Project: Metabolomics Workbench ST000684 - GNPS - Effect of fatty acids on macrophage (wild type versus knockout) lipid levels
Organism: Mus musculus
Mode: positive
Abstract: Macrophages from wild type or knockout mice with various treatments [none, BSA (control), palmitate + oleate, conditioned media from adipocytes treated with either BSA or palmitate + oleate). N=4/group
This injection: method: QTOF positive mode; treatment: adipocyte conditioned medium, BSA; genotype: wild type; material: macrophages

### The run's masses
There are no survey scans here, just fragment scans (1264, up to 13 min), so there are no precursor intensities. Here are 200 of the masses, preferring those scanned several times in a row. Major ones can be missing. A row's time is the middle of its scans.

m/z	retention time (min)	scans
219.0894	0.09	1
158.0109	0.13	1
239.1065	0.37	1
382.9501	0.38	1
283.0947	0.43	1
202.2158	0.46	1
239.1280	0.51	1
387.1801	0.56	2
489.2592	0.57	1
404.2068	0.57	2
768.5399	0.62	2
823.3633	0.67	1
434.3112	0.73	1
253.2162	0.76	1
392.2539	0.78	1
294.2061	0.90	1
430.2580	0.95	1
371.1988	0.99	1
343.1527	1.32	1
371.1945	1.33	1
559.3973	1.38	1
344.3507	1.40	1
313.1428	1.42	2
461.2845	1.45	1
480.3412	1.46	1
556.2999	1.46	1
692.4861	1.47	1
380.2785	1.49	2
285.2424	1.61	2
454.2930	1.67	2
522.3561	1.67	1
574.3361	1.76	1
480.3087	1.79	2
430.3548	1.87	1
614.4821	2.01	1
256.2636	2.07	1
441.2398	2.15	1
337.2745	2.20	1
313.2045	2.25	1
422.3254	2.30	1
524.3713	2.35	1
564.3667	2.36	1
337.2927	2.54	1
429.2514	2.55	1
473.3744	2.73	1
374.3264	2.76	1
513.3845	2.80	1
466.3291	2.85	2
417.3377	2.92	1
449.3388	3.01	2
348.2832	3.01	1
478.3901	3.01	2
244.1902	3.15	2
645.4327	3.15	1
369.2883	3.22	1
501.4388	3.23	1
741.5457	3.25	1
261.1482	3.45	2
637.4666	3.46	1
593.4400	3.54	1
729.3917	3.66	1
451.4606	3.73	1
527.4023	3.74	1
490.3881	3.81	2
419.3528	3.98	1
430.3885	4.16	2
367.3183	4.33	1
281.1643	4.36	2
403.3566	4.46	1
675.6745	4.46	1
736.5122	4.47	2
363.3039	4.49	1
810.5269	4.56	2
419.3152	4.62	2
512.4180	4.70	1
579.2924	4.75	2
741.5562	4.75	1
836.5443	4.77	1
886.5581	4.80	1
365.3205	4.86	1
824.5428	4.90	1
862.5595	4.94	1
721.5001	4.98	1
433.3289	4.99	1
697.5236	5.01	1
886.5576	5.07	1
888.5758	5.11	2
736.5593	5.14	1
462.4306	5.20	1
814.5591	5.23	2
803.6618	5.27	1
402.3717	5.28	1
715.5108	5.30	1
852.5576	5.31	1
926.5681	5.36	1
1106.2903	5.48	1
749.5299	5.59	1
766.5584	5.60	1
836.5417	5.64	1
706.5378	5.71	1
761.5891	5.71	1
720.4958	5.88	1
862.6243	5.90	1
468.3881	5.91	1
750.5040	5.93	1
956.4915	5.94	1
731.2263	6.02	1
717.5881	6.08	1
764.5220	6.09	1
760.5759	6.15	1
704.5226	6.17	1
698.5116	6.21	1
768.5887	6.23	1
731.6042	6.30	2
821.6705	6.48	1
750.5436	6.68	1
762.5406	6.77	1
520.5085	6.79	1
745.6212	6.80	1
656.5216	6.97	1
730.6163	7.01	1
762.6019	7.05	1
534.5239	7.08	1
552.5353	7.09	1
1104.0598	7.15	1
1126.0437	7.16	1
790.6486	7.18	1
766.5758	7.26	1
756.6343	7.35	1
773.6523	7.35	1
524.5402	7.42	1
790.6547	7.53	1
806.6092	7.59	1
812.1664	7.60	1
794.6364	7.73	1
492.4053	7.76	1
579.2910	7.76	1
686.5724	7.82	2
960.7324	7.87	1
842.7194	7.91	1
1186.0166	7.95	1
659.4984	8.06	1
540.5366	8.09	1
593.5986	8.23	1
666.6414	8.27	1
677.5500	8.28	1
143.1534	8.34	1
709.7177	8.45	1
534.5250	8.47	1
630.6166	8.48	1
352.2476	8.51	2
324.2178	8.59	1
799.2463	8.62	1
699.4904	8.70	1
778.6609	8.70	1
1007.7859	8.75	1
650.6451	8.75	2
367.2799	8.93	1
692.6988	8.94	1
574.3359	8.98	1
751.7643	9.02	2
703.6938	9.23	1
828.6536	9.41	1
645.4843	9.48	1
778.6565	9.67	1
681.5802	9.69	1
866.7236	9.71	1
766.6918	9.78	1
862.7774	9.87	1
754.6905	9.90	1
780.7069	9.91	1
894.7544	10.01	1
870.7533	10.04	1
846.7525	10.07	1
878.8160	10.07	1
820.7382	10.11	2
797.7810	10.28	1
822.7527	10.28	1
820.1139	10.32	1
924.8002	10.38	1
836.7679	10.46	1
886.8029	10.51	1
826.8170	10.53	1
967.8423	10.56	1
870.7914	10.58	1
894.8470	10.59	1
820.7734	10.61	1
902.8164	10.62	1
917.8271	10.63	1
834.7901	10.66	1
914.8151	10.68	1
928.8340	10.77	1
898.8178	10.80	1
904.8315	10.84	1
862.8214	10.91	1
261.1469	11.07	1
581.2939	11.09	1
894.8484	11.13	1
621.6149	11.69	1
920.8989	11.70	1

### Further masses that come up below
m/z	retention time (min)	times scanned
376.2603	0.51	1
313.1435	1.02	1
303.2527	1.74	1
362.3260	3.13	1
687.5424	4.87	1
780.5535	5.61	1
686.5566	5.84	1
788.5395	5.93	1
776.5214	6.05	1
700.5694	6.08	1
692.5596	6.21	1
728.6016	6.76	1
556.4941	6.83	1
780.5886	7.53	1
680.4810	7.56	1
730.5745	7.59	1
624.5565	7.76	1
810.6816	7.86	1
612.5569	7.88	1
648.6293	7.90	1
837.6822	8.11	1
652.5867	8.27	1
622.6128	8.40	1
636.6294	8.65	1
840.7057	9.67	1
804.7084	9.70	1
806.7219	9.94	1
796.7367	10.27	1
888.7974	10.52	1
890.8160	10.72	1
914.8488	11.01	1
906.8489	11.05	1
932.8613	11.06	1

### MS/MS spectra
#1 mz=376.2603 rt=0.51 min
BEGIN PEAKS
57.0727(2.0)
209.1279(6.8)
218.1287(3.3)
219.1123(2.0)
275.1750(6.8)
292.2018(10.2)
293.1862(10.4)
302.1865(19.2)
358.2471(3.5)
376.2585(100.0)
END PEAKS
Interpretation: Tentatively CC(C)(C)C(=O)Nc1cc(NC(=O)C(C)(C)C)cc(NC(=O)C(C)(C)C)c1 (C21H33N3O3, [M+H]+). Class: Benzene and substituted derivatives.
Fragment ions: 376.2585 C21H34N3O3+ (precursor); 358.2471 C21H32N3O2+ (loss of H2O); 302.1865 C17H24N3O2+ (loss of C4H10O); 293.1862 C16H25N2O3+ (loss of C5H9N); 292.2018 C16H26N3O2+ (loss of C5H8O); 275.1750 C16H23N2O2+ (loss of C5H11NO); 219.1123 C12H15N2O2+ (loss of C9H19NO); 218.1287 C12H16N3O+ (loss of C9H18O2); 209.1279 C11H17N2O2+ (loss of C10H17NO)
Chance of each structure for C21H33N3O3 [M+H]+: CC(C)(C)C(=O)Nc1cc(NC(=O)C(C)(C)C)cc(NC(=O)C(C)(C)C)c1 (0.69); other (0.31)

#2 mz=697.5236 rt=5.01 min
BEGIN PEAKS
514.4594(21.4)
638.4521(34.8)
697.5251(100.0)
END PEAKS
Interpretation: Lipid SM 32:1;O2 (C37H75N2O6P, [M+Na]+); chains and positions are not fixed.
Fragment ions: 697.5251 C37H75N2NaO6P+ (precursor); 638.4521 C34H66NNaO6P+ (loss of C3H9N)

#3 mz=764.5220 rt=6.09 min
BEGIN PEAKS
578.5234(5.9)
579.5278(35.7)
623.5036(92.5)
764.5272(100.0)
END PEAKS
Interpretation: [M+H]+ of PE 38:6, C43H74NO8P (rule-based lipid annotation).
Fragment ions: 764.5272 C43H75NO8P+ (precursor); 623.5036 C41H67O4+ (loss of C2H8NO4P)

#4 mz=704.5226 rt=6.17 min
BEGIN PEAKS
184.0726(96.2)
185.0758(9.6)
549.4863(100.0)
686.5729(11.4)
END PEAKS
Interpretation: PC 30:1, C38H74NO8P, [M+H]+; phosphatidylcholine by its class-specific fragments.
Fragment ions: 549.4863 C35H65O4+ (loss of C3H10NO4P); 184.0726 C5H15NO4P+

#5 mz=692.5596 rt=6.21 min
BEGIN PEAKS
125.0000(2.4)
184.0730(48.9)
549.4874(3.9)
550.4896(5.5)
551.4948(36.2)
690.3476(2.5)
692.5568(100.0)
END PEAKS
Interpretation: ether phosphatidylcholine; PC O-30:0; C38H78NO7P; [M+H]+.
Fragment ions: 692.5568 C38H79NO7P+ (precursor); 549.4874 C35H65O4+; 184.0730 C5H15NO4P+; 125.0000 C2H6O4P+

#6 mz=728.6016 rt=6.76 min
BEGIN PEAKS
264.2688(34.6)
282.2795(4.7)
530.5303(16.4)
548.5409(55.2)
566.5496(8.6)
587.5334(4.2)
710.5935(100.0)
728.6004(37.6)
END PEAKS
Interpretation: Level 3: HexCer 18:1;O2/18:0 | C42H81NO8 | [M+H]+.
Fragment ions: 728.6004 C42H82NO8+ (precursor); 710.5935 C42H80NO7+ (loss of H2O); 566.5496 C36H72NO3+ (loss of C6H10O5); 548.5409 C36H70NO2+ (loss of C6H12O6); 530.5303 C36H68NO+ (loss of C6H14O7); 282.2795 C18H36NO+; 264.2688 C18H34N+

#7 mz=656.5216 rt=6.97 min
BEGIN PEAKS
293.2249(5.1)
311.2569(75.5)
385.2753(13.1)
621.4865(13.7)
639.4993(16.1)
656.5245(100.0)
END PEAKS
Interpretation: DG 16:1_22:6, C41H66O5, [M+NH4]+; diacylglycerol by its class-specific fragments.
Fragment ions: 656.5245 C41H70NO5+ (precursor); 639.4993 C41H67O5+ (loss of NH3); 621.4865 C41H65O4+ (loss of H2O + NH3); 385.2753 C25H37O3+; 311.2569 C19H35O3+; 293.2249 C22H29+

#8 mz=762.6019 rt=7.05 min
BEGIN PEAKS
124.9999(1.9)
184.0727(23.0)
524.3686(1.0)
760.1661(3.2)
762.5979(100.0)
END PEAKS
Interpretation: Level 3: PC 34:0 | C42H84NO8P | [M+H]+.
Fragment ions: 762.5979 C42H85NO8P+ (precursor); 524.3686 C26H55NO7P+; 184.0727 C5H15NO4P+; 124.9999 C2H6O4P+

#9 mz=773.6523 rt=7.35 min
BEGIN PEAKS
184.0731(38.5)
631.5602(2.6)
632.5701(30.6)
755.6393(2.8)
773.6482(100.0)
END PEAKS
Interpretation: SM 39:1;O2, C44H89N2O6P, [M+H]+; sphingomyelin by its class-specific fragments. Only the total of carbons and double bonds is known.
Fragment ions: 773.6482 C44H90N2O6P+ (precursor); 755.6393 C44H88N2O5P+ (loss of H2O); 184.0731 C5H15NO4P+

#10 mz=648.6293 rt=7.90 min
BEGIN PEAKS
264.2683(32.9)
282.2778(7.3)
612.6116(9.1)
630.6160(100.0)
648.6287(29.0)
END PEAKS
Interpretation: Level 3: Cer 18:1;O2/24:1 | C42H81NO3 | [M+H]+.
Fragment ions: 648.6287 C42H82NO3+ (precursor); 630.6160 C42H80NO2+ (loss of H2O); 282.2778 C18H36NO+; 264.2683 C18H34N+

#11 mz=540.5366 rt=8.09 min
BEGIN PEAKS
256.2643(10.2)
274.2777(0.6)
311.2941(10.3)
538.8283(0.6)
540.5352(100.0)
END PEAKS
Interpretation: A weak lead: Cer 34:0;O2, C34H69NO3, [M+H]+.
Fragment ions: 540.5352 C34H70NO3+ (precursor); 311.2941 C20H39O2+; 256.2643 C16H34NO+

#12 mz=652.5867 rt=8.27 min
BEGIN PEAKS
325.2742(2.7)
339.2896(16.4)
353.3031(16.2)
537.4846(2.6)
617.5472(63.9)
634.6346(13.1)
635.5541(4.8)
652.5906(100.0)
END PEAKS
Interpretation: [M+NH4]+ of DG 18:1_19:1, C40H74O5 (rule-based lipid annotation).
Fragment ions: 652.5906 C40H78NO5+ (precursor); 617.5472 C40H73O4+ (loss of H2O + NH3); 537.4846 C34H65O4+ (loss of C6H13NO); 353.3031 C22H41O3+; 339.2896 C21H39O3+; 325.2742 C20H37O3+

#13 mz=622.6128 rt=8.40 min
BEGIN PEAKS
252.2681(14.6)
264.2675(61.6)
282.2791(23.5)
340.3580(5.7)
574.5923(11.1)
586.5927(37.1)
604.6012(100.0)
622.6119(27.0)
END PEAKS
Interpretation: The fragments point to ceramide: Cer 18:1;O2/22:0, C40H79NO3, [M+H]+.
Fragment ions: 622.6119 C40H80NO3+ (precursor); 604.6012 C40H78NO2+ (loss of H2O); 586.5927 C40H76NO+ (loss of 2 H2O); 574.5923 C39H76NO+ (loss of CH4O2); 340.3580 C22H46NO+; 282.2791 C18H36NO+; 264.2675 C18H34N+; 252.2681 C17H34N+

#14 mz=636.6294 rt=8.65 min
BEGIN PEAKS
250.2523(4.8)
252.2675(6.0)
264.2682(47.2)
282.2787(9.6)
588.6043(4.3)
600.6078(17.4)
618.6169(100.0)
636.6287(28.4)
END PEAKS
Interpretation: ceramide; Cer 18:1;O2/23:0; C41H81NO3; [M+H]+.
Fragment ions: 636.6287 C41H82NO3+ (precursor); 618.6169 C41H80NO2+ (loss of H2O); 600.6078 C41H78NO+ (loss of 2 H2O); 588.6043 C40H78NO+ (loss of CH4O2); 282.2787 C18H36NO+; 264.2682 C18H34N+; 252.2675 C17H34N+; 250.2523 C17H32N+

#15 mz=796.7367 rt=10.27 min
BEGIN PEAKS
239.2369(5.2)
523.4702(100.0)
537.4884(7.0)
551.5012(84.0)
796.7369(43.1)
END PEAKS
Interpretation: Lipid: TG 46:0 (C49H94O6, [M+NH4]+).
Fragment ions: 796.7369 C49H98NO6+ (precursor); 551.5012 C35H67O4+; 537.4884 C34H65O4+; 523.4702 C33H63O4+; 239.2369 C16H31O+

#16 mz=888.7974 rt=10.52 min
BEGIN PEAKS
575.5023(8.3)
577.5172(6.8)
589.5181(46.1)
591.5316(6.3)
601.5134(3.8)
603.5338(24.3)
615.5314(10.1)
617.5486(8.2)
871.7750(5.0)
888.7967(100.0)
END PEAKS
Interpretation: triacylglycerol; TG 53:3; C56H102O6; [M+NH4]+.
Fragment ions: 888.7967 C56H106NO6+ (precursor); 871.7750 C56H103O6+ (loss of NH3); 617.5486 C40H73O4+; 615.5314 C40H71O4+; 603.5338 C39H71O4+; 591.5316 C38H71O4+; 589.5181 C38H69O4+; 577.5172 C37H69O4+; 575.5023 C37H67O4+

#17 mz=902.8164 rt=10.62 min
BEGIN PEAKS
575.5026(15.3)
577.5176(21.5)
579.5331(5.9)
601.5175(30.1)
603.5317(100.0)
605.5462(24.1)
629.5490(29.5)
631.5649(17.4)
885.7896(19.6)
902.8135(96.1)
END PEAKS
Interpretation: Lipid: TG 54:3 (C57H104O6, [M+NH4]+).
Fragment ions: 902.8135 C57H108NO6+ (precursor); 885.7896 C57H105O6+ (loss of NH3); 631.5649 C41H75O4+; 629.5490 C41H73O4+; 605.5462 C39H73O4+; 603.5317 C39H71O4+; 601.5175 C39H69O4+; 579.5331 C37H71O4+; 577.5176 C37H69O4+; 575.5026 C37H67O4+

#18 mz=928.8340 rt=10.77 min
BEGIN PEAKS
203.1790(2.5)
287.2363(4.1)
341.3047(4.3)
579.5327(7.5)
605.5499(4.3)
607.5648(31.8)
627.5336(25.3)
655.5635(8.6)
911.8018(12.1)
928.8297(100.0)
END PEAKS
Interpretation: Level 3: TG 56:4 | C59H106O6 | [M+NH4]+.
Fragment ions: 928.8297 C59H110NO6+ (precursor); 911.8018 C59H107O6+ (loss of NH3); 655.5635 C43H75O4+; 627.5336 C41H71O4+; 607.5648 C39H75O4+; 605.5499 C39H73O4+; 579.5327 C37H71O4+; 341.3047 C21H41O3+; 287.2363 C20H31O+; 203.1790 C15H23+

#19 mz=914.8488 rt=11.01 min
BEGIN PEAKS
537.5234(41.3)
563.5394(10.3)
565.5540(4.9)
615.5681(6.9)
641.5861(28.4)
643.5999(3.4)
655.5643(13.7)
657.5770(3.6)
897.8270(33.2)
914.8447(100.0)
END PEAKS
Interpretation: C59H108O5, [M+NH4]+: TG O-56:4 or an isomer (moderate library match).
Fragment ions: 914.8447 C59H112NO5+ (precursor); 897.8270 C59H109O5+ (loss of NH3); 657.5770 C43H77O4+; 643.5999 C43H79O3+; 641.5861 C43H77O3+; 615.5681 C41H75O3+; 565.5540 C37H73O3+; 563.5394 C37H71O3+; 537.5234 C35H69O3+

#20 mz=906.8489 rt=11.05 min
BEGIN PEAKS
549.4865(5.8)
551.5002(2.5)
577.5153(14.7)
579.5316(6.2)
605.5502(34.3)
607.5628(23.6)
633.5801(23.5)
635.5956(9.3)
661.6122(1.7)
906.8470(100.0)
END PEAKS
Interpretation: triacylglycerol; TG 54:1; C57H108O6; [M+NH4]+.
Fragment ions: 906.8470 C57H112NO6+ (precursor); 661.6122 C43H81O4+; 635.5956 C41H79O4+; 633.5801 C41H77O4+; 607.5628 C39H75O4+; 605.5502 C39H73O4+; 579.5316 C37H71O4+; 577.5153 C37H69O4+; 551.5002 C35H67O4+; 549.4865 C35H65O4+

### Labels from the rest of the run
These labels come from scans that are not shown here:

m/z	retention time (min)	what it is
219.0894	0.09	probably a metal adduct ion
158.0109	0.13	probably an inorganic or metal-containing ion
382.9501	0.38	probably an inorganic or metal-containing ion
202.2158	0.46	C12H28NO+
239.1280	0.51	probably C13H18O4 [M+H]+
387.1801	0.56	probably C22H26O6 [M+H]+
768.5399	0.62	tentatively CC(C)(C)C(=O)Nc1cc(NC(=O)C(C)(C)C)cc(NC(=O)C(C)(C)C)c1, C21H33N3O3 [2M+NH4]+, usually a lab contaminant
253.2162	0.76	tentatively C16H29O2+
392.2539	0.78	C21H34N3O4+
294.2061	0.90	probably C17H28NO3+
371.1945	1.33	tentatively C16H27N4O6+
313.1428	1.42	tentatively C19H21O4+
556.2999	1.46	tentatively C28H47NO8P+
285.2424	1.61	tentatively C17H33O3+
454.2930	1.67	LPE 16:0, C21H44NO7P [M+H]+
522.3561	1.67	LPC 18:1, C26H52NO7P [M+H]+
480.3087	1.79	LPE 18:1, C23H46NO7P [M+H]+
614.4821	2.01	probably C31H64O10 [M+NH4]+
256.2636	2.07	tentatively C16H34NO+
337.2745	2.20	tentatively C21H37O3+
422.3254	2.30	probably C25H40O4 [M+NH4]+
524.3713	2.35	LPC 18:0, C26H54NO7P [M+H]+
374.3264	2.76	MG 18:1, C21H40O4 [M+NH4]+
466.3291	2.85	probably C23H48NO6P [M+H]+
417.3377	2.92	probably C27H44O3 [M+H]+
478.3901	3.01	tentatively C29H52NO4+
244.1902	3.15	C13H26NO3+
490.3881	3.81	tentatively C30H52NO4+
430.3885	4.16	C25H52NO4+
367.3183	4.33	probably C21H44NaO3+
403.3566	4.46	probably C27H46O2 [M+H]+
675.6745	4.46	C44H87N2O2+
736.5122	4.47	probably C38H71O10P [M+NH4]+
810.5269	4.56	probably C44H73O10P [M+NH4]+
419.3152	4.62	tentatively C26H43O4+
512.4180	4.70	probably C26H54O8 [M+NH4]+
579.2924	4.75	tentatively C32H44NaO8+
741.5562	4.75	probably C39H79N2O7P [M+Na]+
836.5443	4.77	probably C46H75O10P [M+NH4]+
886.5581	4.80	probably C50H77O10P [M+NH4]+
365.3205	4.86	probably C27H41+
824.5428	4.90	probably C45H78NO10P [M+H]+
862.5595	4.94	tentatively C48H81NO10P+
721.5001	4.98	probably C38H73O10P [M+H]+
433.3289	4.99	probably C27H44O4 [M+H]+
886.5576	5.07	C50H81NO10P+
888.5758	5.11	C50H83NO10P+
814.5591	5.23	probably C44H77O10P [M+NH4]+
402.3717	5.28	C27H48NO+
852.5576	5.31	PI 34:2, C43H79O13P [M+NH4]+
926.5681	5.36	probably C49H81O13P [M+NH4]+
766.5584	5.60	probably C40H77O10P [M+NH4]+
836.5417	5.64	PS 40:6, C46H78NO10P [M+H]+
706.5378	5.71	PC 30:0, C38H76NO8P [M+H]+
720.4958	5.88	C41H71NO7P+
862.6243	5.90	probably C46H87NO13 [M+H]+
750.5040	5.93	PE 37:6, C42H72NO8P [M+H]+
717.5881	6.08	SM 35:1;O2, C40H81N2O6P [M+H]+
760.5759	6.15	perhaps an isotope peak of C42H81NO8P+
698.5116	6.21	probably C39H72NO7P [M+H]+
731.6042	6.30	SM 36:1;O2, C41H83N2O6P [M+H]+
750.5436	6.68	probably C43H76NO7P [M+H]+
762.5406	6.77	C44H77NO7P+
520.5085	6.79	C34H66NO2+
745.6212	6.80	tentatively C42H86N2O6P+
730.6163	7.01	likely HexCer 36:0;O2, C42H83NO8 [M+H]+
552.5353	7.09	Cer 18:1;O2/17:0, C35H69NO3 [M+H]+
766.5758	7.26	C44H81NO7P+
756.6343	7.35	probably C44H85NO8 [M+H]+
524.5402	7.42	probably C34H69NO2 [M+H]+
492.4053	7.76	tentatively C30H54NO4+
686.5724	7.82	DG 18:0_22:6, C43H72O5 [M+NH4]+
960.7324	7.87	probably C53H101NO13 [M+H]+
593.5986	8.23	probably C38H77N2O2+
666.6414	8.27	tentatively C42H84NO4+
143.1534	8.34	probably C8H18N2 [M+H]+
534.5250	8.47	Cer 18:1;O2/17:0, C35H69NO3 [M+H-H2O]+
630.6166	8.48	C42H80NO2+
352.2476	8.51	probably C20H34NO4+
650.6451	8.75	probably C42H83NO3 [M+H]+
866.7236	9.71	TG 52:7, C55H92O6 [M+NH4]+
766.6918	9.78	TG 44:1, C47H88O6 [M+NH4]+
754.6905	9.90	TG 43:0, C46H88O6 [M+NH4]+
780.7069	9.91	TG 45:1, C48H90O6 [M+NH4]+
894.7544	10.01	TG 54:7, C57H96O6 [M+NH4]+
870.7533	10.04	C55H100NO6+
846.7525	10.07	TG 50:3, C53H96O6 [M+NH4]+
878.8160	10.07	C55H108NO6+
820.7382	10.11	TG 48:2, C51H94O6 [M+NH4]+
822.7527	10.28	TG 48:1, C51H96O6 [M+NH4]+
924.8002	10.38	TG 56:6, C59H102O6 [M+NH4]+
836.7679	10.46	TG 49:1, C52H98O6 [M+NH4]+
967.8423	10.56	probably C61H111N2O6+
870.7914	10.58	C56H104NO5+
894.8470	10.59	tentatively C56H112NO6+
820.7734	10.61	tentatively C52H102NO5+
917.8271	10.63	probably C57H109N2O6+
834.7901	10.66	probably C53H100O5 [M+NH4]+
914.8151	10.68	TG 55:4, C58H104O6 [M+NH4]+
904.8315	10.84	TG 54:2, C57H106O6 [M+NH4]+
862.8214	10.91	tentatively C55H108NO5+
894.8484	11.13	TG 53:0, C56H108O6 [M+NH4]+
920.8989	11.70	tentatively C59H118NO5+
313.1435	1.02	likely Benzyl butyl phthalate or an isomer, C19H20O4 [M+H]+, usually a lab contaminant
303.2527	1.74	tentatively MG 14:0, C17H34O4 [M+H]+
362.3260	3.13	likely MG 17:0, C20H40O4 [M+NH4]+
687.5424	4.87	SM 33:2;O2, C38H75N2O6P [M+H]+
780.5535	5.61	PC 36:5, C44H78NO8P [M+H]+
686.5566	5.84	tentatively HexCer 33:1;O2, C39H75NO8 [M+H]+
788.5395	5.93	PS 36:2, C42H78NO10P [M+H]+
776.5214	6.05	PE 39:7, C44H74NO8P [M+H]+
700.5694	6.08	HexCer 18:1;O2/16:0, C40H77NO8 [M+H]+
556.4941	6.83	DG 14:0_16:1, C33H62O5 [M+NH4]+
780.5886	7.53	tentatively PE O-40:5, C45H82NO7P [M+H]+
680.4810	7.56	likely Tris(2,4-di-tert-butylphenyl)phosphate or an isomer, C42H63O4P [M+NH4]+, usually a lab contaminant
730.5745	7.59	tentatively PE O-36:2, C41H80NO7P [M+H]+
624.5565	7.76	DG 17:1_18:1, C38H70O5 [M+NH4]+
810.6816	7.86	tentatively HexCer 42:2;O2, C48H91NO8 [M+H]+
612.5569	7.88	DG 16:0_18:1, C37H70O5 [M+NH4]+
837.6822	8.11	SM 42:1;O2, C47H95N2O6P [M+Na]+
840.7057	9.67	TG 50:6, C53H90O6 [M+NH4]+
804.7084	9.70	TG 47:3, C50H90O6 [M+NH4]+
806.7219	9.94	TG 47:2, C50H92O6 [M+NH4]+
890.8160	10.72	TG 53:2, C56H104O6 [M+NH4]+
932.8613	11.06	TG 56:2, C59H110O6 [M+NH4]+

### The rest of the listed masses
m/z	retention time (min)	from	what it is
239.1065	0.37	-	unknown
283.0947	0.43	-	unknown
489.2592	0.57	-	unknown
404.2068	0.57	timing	probably [M+NH4]+ of the molecule that gives 387.1801 (C22H26O6)
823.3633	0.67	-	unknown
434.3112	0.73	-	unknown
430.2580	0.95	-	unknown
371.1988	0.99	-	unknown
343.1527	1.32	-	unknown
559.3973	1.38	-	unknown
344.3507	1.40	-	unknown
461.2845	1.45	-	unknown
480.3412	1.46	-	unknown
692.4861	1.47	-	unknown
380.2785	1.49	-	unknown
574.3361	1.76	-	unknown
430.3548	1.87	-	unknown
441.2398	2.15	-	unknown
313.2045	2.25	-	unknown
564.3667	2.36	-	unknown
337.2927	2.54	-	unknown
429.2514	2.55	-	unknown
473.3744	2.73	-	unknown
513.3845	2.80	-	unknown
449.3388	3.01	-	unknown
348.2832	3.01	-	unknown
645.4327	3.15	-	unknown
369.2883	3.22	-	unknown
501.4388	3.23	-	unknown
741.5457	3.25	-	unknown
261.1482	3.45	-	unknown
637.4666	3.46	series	probably an ethoxylated polymer, in a series 44.026 Da apart in neutral mass
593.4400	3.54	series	probably an ethoxylated polymer, in a series 44.026 Da apart in neutral mass
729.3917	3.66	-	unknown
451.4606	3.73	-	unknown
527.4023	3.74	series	probably an ethoxylated polymer, in a series 44.026 Da apart in neutral mass
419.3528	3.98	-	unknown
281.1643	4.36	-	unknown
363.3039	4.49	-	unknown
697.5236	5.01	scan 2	SM 32:1;O2, C37H75N2O6P [M+Na]+
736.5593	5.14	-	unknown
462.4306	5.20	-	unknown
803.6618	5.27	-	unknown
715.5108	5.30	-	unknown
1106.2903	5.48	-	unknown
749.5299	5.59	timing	probably [M+H]+ of the molecule that gives 766.5584 (C40H77O10P)
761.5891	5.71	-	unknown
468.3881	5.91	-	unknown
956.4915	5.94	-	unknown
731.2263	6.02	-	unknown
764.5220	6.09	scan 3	PE 38:6, C43H74NO8P [M+H]+
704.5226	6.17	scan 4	PC 30:1, C38H74NO8P [M+H]+
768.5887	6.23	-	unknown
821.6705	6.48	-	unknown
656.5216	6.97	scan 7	DG 16:1_22:6, C41H66O5 [M+NH4]+
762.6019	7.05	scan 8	PC 34:0, C42H84NO8P [M+H]+
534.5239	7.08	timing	probably [M+H-H2O]+ of the molecule that gives 552.5353 (Cer 18:1;O2/17:0)
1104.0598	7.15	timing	probably [2M+H]+ of the molecule that gives 552.5353 (Cer 18:1;O2/17:0)
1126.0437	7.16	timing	probably [2M+Na]+ of the molecule that gives 552.5353 (Cer 18:1;O2/17:0)
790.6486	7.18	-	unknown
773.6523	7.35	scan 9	SM 39:1;O2, C44H89N2O6P [M+H]+
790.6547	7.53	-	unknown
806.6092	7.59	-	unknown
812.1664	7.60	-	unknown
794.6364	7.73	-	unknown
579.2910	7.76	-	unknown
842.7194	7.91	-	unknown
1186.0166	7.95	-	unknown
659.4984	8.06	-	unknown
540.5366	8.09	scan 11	tentatively Cer 34:0;O2, C34H69NO3 [M+H]+
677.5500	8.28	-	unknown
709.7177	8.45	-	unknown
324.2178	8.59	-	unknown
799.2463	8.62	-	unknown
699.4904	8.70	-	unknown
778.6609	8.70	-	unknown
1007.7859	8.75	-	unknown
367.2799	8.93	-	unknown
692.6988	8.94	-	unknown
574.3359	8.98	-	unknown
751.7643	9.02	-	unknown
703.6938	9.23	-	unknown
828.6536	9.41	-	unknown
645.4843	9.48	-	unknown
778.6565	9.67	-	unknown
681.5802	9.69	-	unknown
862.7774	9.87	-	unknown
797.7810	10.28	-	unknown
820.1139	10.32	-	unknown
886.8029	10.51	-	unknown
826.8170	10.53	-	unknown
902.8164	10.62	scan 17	TG 54:3, C57H104O6 [M+NH4]+
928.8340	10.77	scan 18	TG 56:4, C59H106O6 [M+NH4]+
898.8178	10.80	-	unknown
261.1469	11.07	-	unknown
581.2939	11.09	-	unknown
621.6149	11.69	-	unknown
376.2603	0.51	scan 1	tentatively CC(C)(C)C(=O)Nc1cc(NC(=O)C(C)(C)C)cc(NC(=O)C(C)(C)C)c1, C21H33N3O3 [M+H]+, usually a lab contaminant
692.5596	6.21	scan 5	PC O-30:0, C38H78NO7P [M+H]+
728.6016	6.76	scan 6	HexCer 18:1;O2/18:0, C42H81NO8 [M+H]+
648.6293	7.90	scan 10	Cer 18:1;O2/24:1, C42H81NO3 [M+H]+
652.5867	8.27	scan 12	DG 18:1_19:1, C40H74O5 [M+NH4]+
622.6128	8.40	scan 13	Cer 18:1;O2/22:0, C40H79NO3 [M+H]+
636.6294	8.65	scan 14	Cer 18:1;O2/23:0, C41H81NO3 [M+H]+
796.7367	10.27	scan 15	TG 46:0, C49H94O6 [M+NH4]+
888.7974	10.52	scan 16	TG 53:3, C56H102O6 [M+NH4]+
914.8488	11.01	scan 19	tentatively TG O-56:4 or an isomer, C59H108O5 [M+NH4]+
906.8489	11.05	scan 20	TG 54:1, C57H108O6 [M+NH4]+

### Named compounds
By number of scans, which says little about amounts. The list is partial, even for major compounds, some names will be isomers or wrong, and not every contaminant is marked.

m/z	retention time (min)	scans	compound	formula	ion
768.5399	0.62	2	tentatively CC(C)(C)C(=O)Nc1cc(NC(=O)C(C)(C)C)cc(NC(=O)C(C)(C)C)c1, usually a lab contaminant	C21H33N3O3	[2M+NH4]+
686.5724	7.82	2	DG 18:0_22:6	C43H72O5	[M+NH4]+
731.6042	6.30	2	SM 36:1;O2	C41H83N2O6P	[M+H]+
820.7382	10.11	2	TG 48:2	C51H94O6	[M+NH4]+
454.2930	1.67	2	LPE 16:0	C21H44NO7P	[M+H]+
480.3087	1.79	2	LPE 18:1	C23H46NO7P	[M+H]+
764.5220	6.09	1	PE 38:6	C43H74NO8P	[M+H]+
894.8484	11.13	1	TG 53:0	C56H108O6	[M+NH4]+
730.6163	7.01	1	likely HexCer 36:0;O2	C42H83NO8	[M+H]+
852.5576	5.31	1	PI 34:2	C43H79O13P	[M+NH4]+
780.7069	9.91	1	TG 45:1	C48H90O6	[M+NH4]+
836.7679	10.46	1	TG 49:1	C52H98O6	[M+NH4]+
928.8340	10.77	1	TG 56:4	C59H106O6	[M+NH4]+
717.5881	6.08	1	SM 35:1;O2	C40H81N2O6P	[M+H]+
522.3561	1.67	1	LPC 18:1	C26H52NO7P	[M+H]+
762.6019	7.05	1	PC 34:0	C42H84NO8P	[M+H]+
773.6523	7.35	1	SM 39:1;O2	C44H89N2O6P	[M+H]+
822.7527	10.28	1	TG 48:1	C51H96O6	[M+NH4]+
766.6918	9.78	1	TG 44:1	C47H88O6	[M+NH4]+
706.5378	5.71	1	PC 30:0	C38H76NO8P	[M+H]+
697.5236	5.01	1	SM 32:1;O2	C37H75N2O6P	[M+Na]+
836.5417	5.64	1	PS 40:6	C46H78NO10P	[M+H]+
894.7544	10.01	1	TG 54:7	C57H96O6	[M+NH4]+
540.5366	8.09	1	tentatively Cer 34:0;O2	C34H69NO3	[M+H]+
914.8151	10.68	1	TG 55:4	C58H104O6	[M+NH4]+
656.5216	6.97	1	DG 16:1_22:6	C41H66O5	[M+NH4]+
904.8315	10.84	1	TG 54:2	C57H106O6	[M+NH4]+
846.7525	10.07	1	TG 50:3	C53H96O6	[M+NH4]+
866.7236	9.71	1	TG 52:7	C55H92O6	[M+NH4]+
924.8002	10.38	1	TG 56:6	C59H102O6	[M+NH4]+
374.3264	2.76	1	MG 18:1	C21H40O4	[M+NH4]+
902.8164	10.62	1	TG 54:3	C57H104O6	[M+NH4]+
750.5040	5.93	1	PE 37:6	C42H72NO8P	[M+H]+
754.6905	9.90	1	TG 43:0	C46H88O6	[M+NH4]+
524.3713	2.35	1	LPC 18:0	C26H54NO7P	[M+H]+
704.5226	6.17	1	PC 30:1	C38H74NO8P	[M+H]+
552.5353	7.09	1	Cer 18:1;O2/17:0	C35H69NO3	[M+H]+
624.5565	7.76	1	DG 17:1_18:1	C38H70O5	[M+NH4]+
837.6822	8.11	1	SM 42:1;O2	C47H95N2O6P	[M+Na]+
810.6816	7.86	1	tentatively HexCer 42:2;O2	C48H91NO8	[M+H]+
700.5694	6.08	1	HexCer 18:1;O2/16:0	C40H77NO8	[M+H]+
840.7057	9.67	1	TG 50:6	C53H90O6	[M+NH4]+
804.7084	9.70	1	TG 47:3	C50H90O6	[M+NH4]+
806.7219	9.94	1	TG 47:2	C50H92O6	[M+NH4]+
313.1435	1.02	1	likely Benzyl butyl phthalate or an isomer, usually a lab contaminant	C19H20O4	[M+H]+
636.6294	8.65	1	Cer 18:1;O2/23:0	C41H81NO3	[M+H]+
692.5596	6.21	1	PC O-30:0	C38H78NO7P	[M+H]+
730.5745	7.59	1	tentatively PE O-36:2	C41H80NO7P	[M+H]+
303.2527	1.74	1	tentatively MG 14:0	C17H34O4	[M+H]+
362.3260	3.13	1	likely MG 17:0	C20H40O4	[M+NH4]+
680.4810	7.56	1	likely Tris(2,4-di-tert-butylphenyl)phosphate or an isomer, usually a lab contaminant	C42H63O4P	[M+NH4]+
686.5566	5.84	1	tentatively HexCer 33:1;O2	C39H75NO8	[M+H]+
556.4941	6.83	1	DG 14:0_16:1	C33H62O5	[M+NH4]+
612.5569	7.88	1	DG 16:0_18:1	C37H70O5	[M+NH4]+
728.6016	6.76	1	HexCer 18:1;O2/18:0	C42H81NO8	[M+H]+
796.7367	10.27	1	TG 46:0	C49H94O6	[M+NH4]+
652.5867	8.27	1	DG 18:1_19:1	C40H74O5	[M+NH4]+
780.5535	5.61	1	PC 36:5	C44H78NO8P	[M+H]+
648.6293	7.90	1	Cer 18:1;O2/24:1	C42H81NO3	[M+H]+
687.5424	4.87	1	SM 33:2;O2	C38H75N2O6P	[M+H]+
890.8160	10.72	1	TG 53:2	C56H104O6	[M+NH4]+
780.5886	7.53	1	tentatively PE O-40:5	C45H82NO7P	[M+H]+
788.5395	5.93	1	PS 36:2	C42H78NO10P	[M+H]+
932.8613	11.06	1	TG 56:2	C59H110O6	[M+NH4]+
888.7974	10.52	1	TG 53:3	C56H102O6	[M+NH4]+
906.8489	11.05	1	TG 54:1	C57H108O6	[M+NH4]+
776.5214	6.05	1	PE 39:7	C44H74NO8P	[M+H]+
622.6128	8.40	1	Cer 18:1;O2/22:0	C40H79NO3	[M+H]+
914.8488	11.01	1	tentatively TG O-56:4 or an isomer	C59H108O5	[M+NH4]+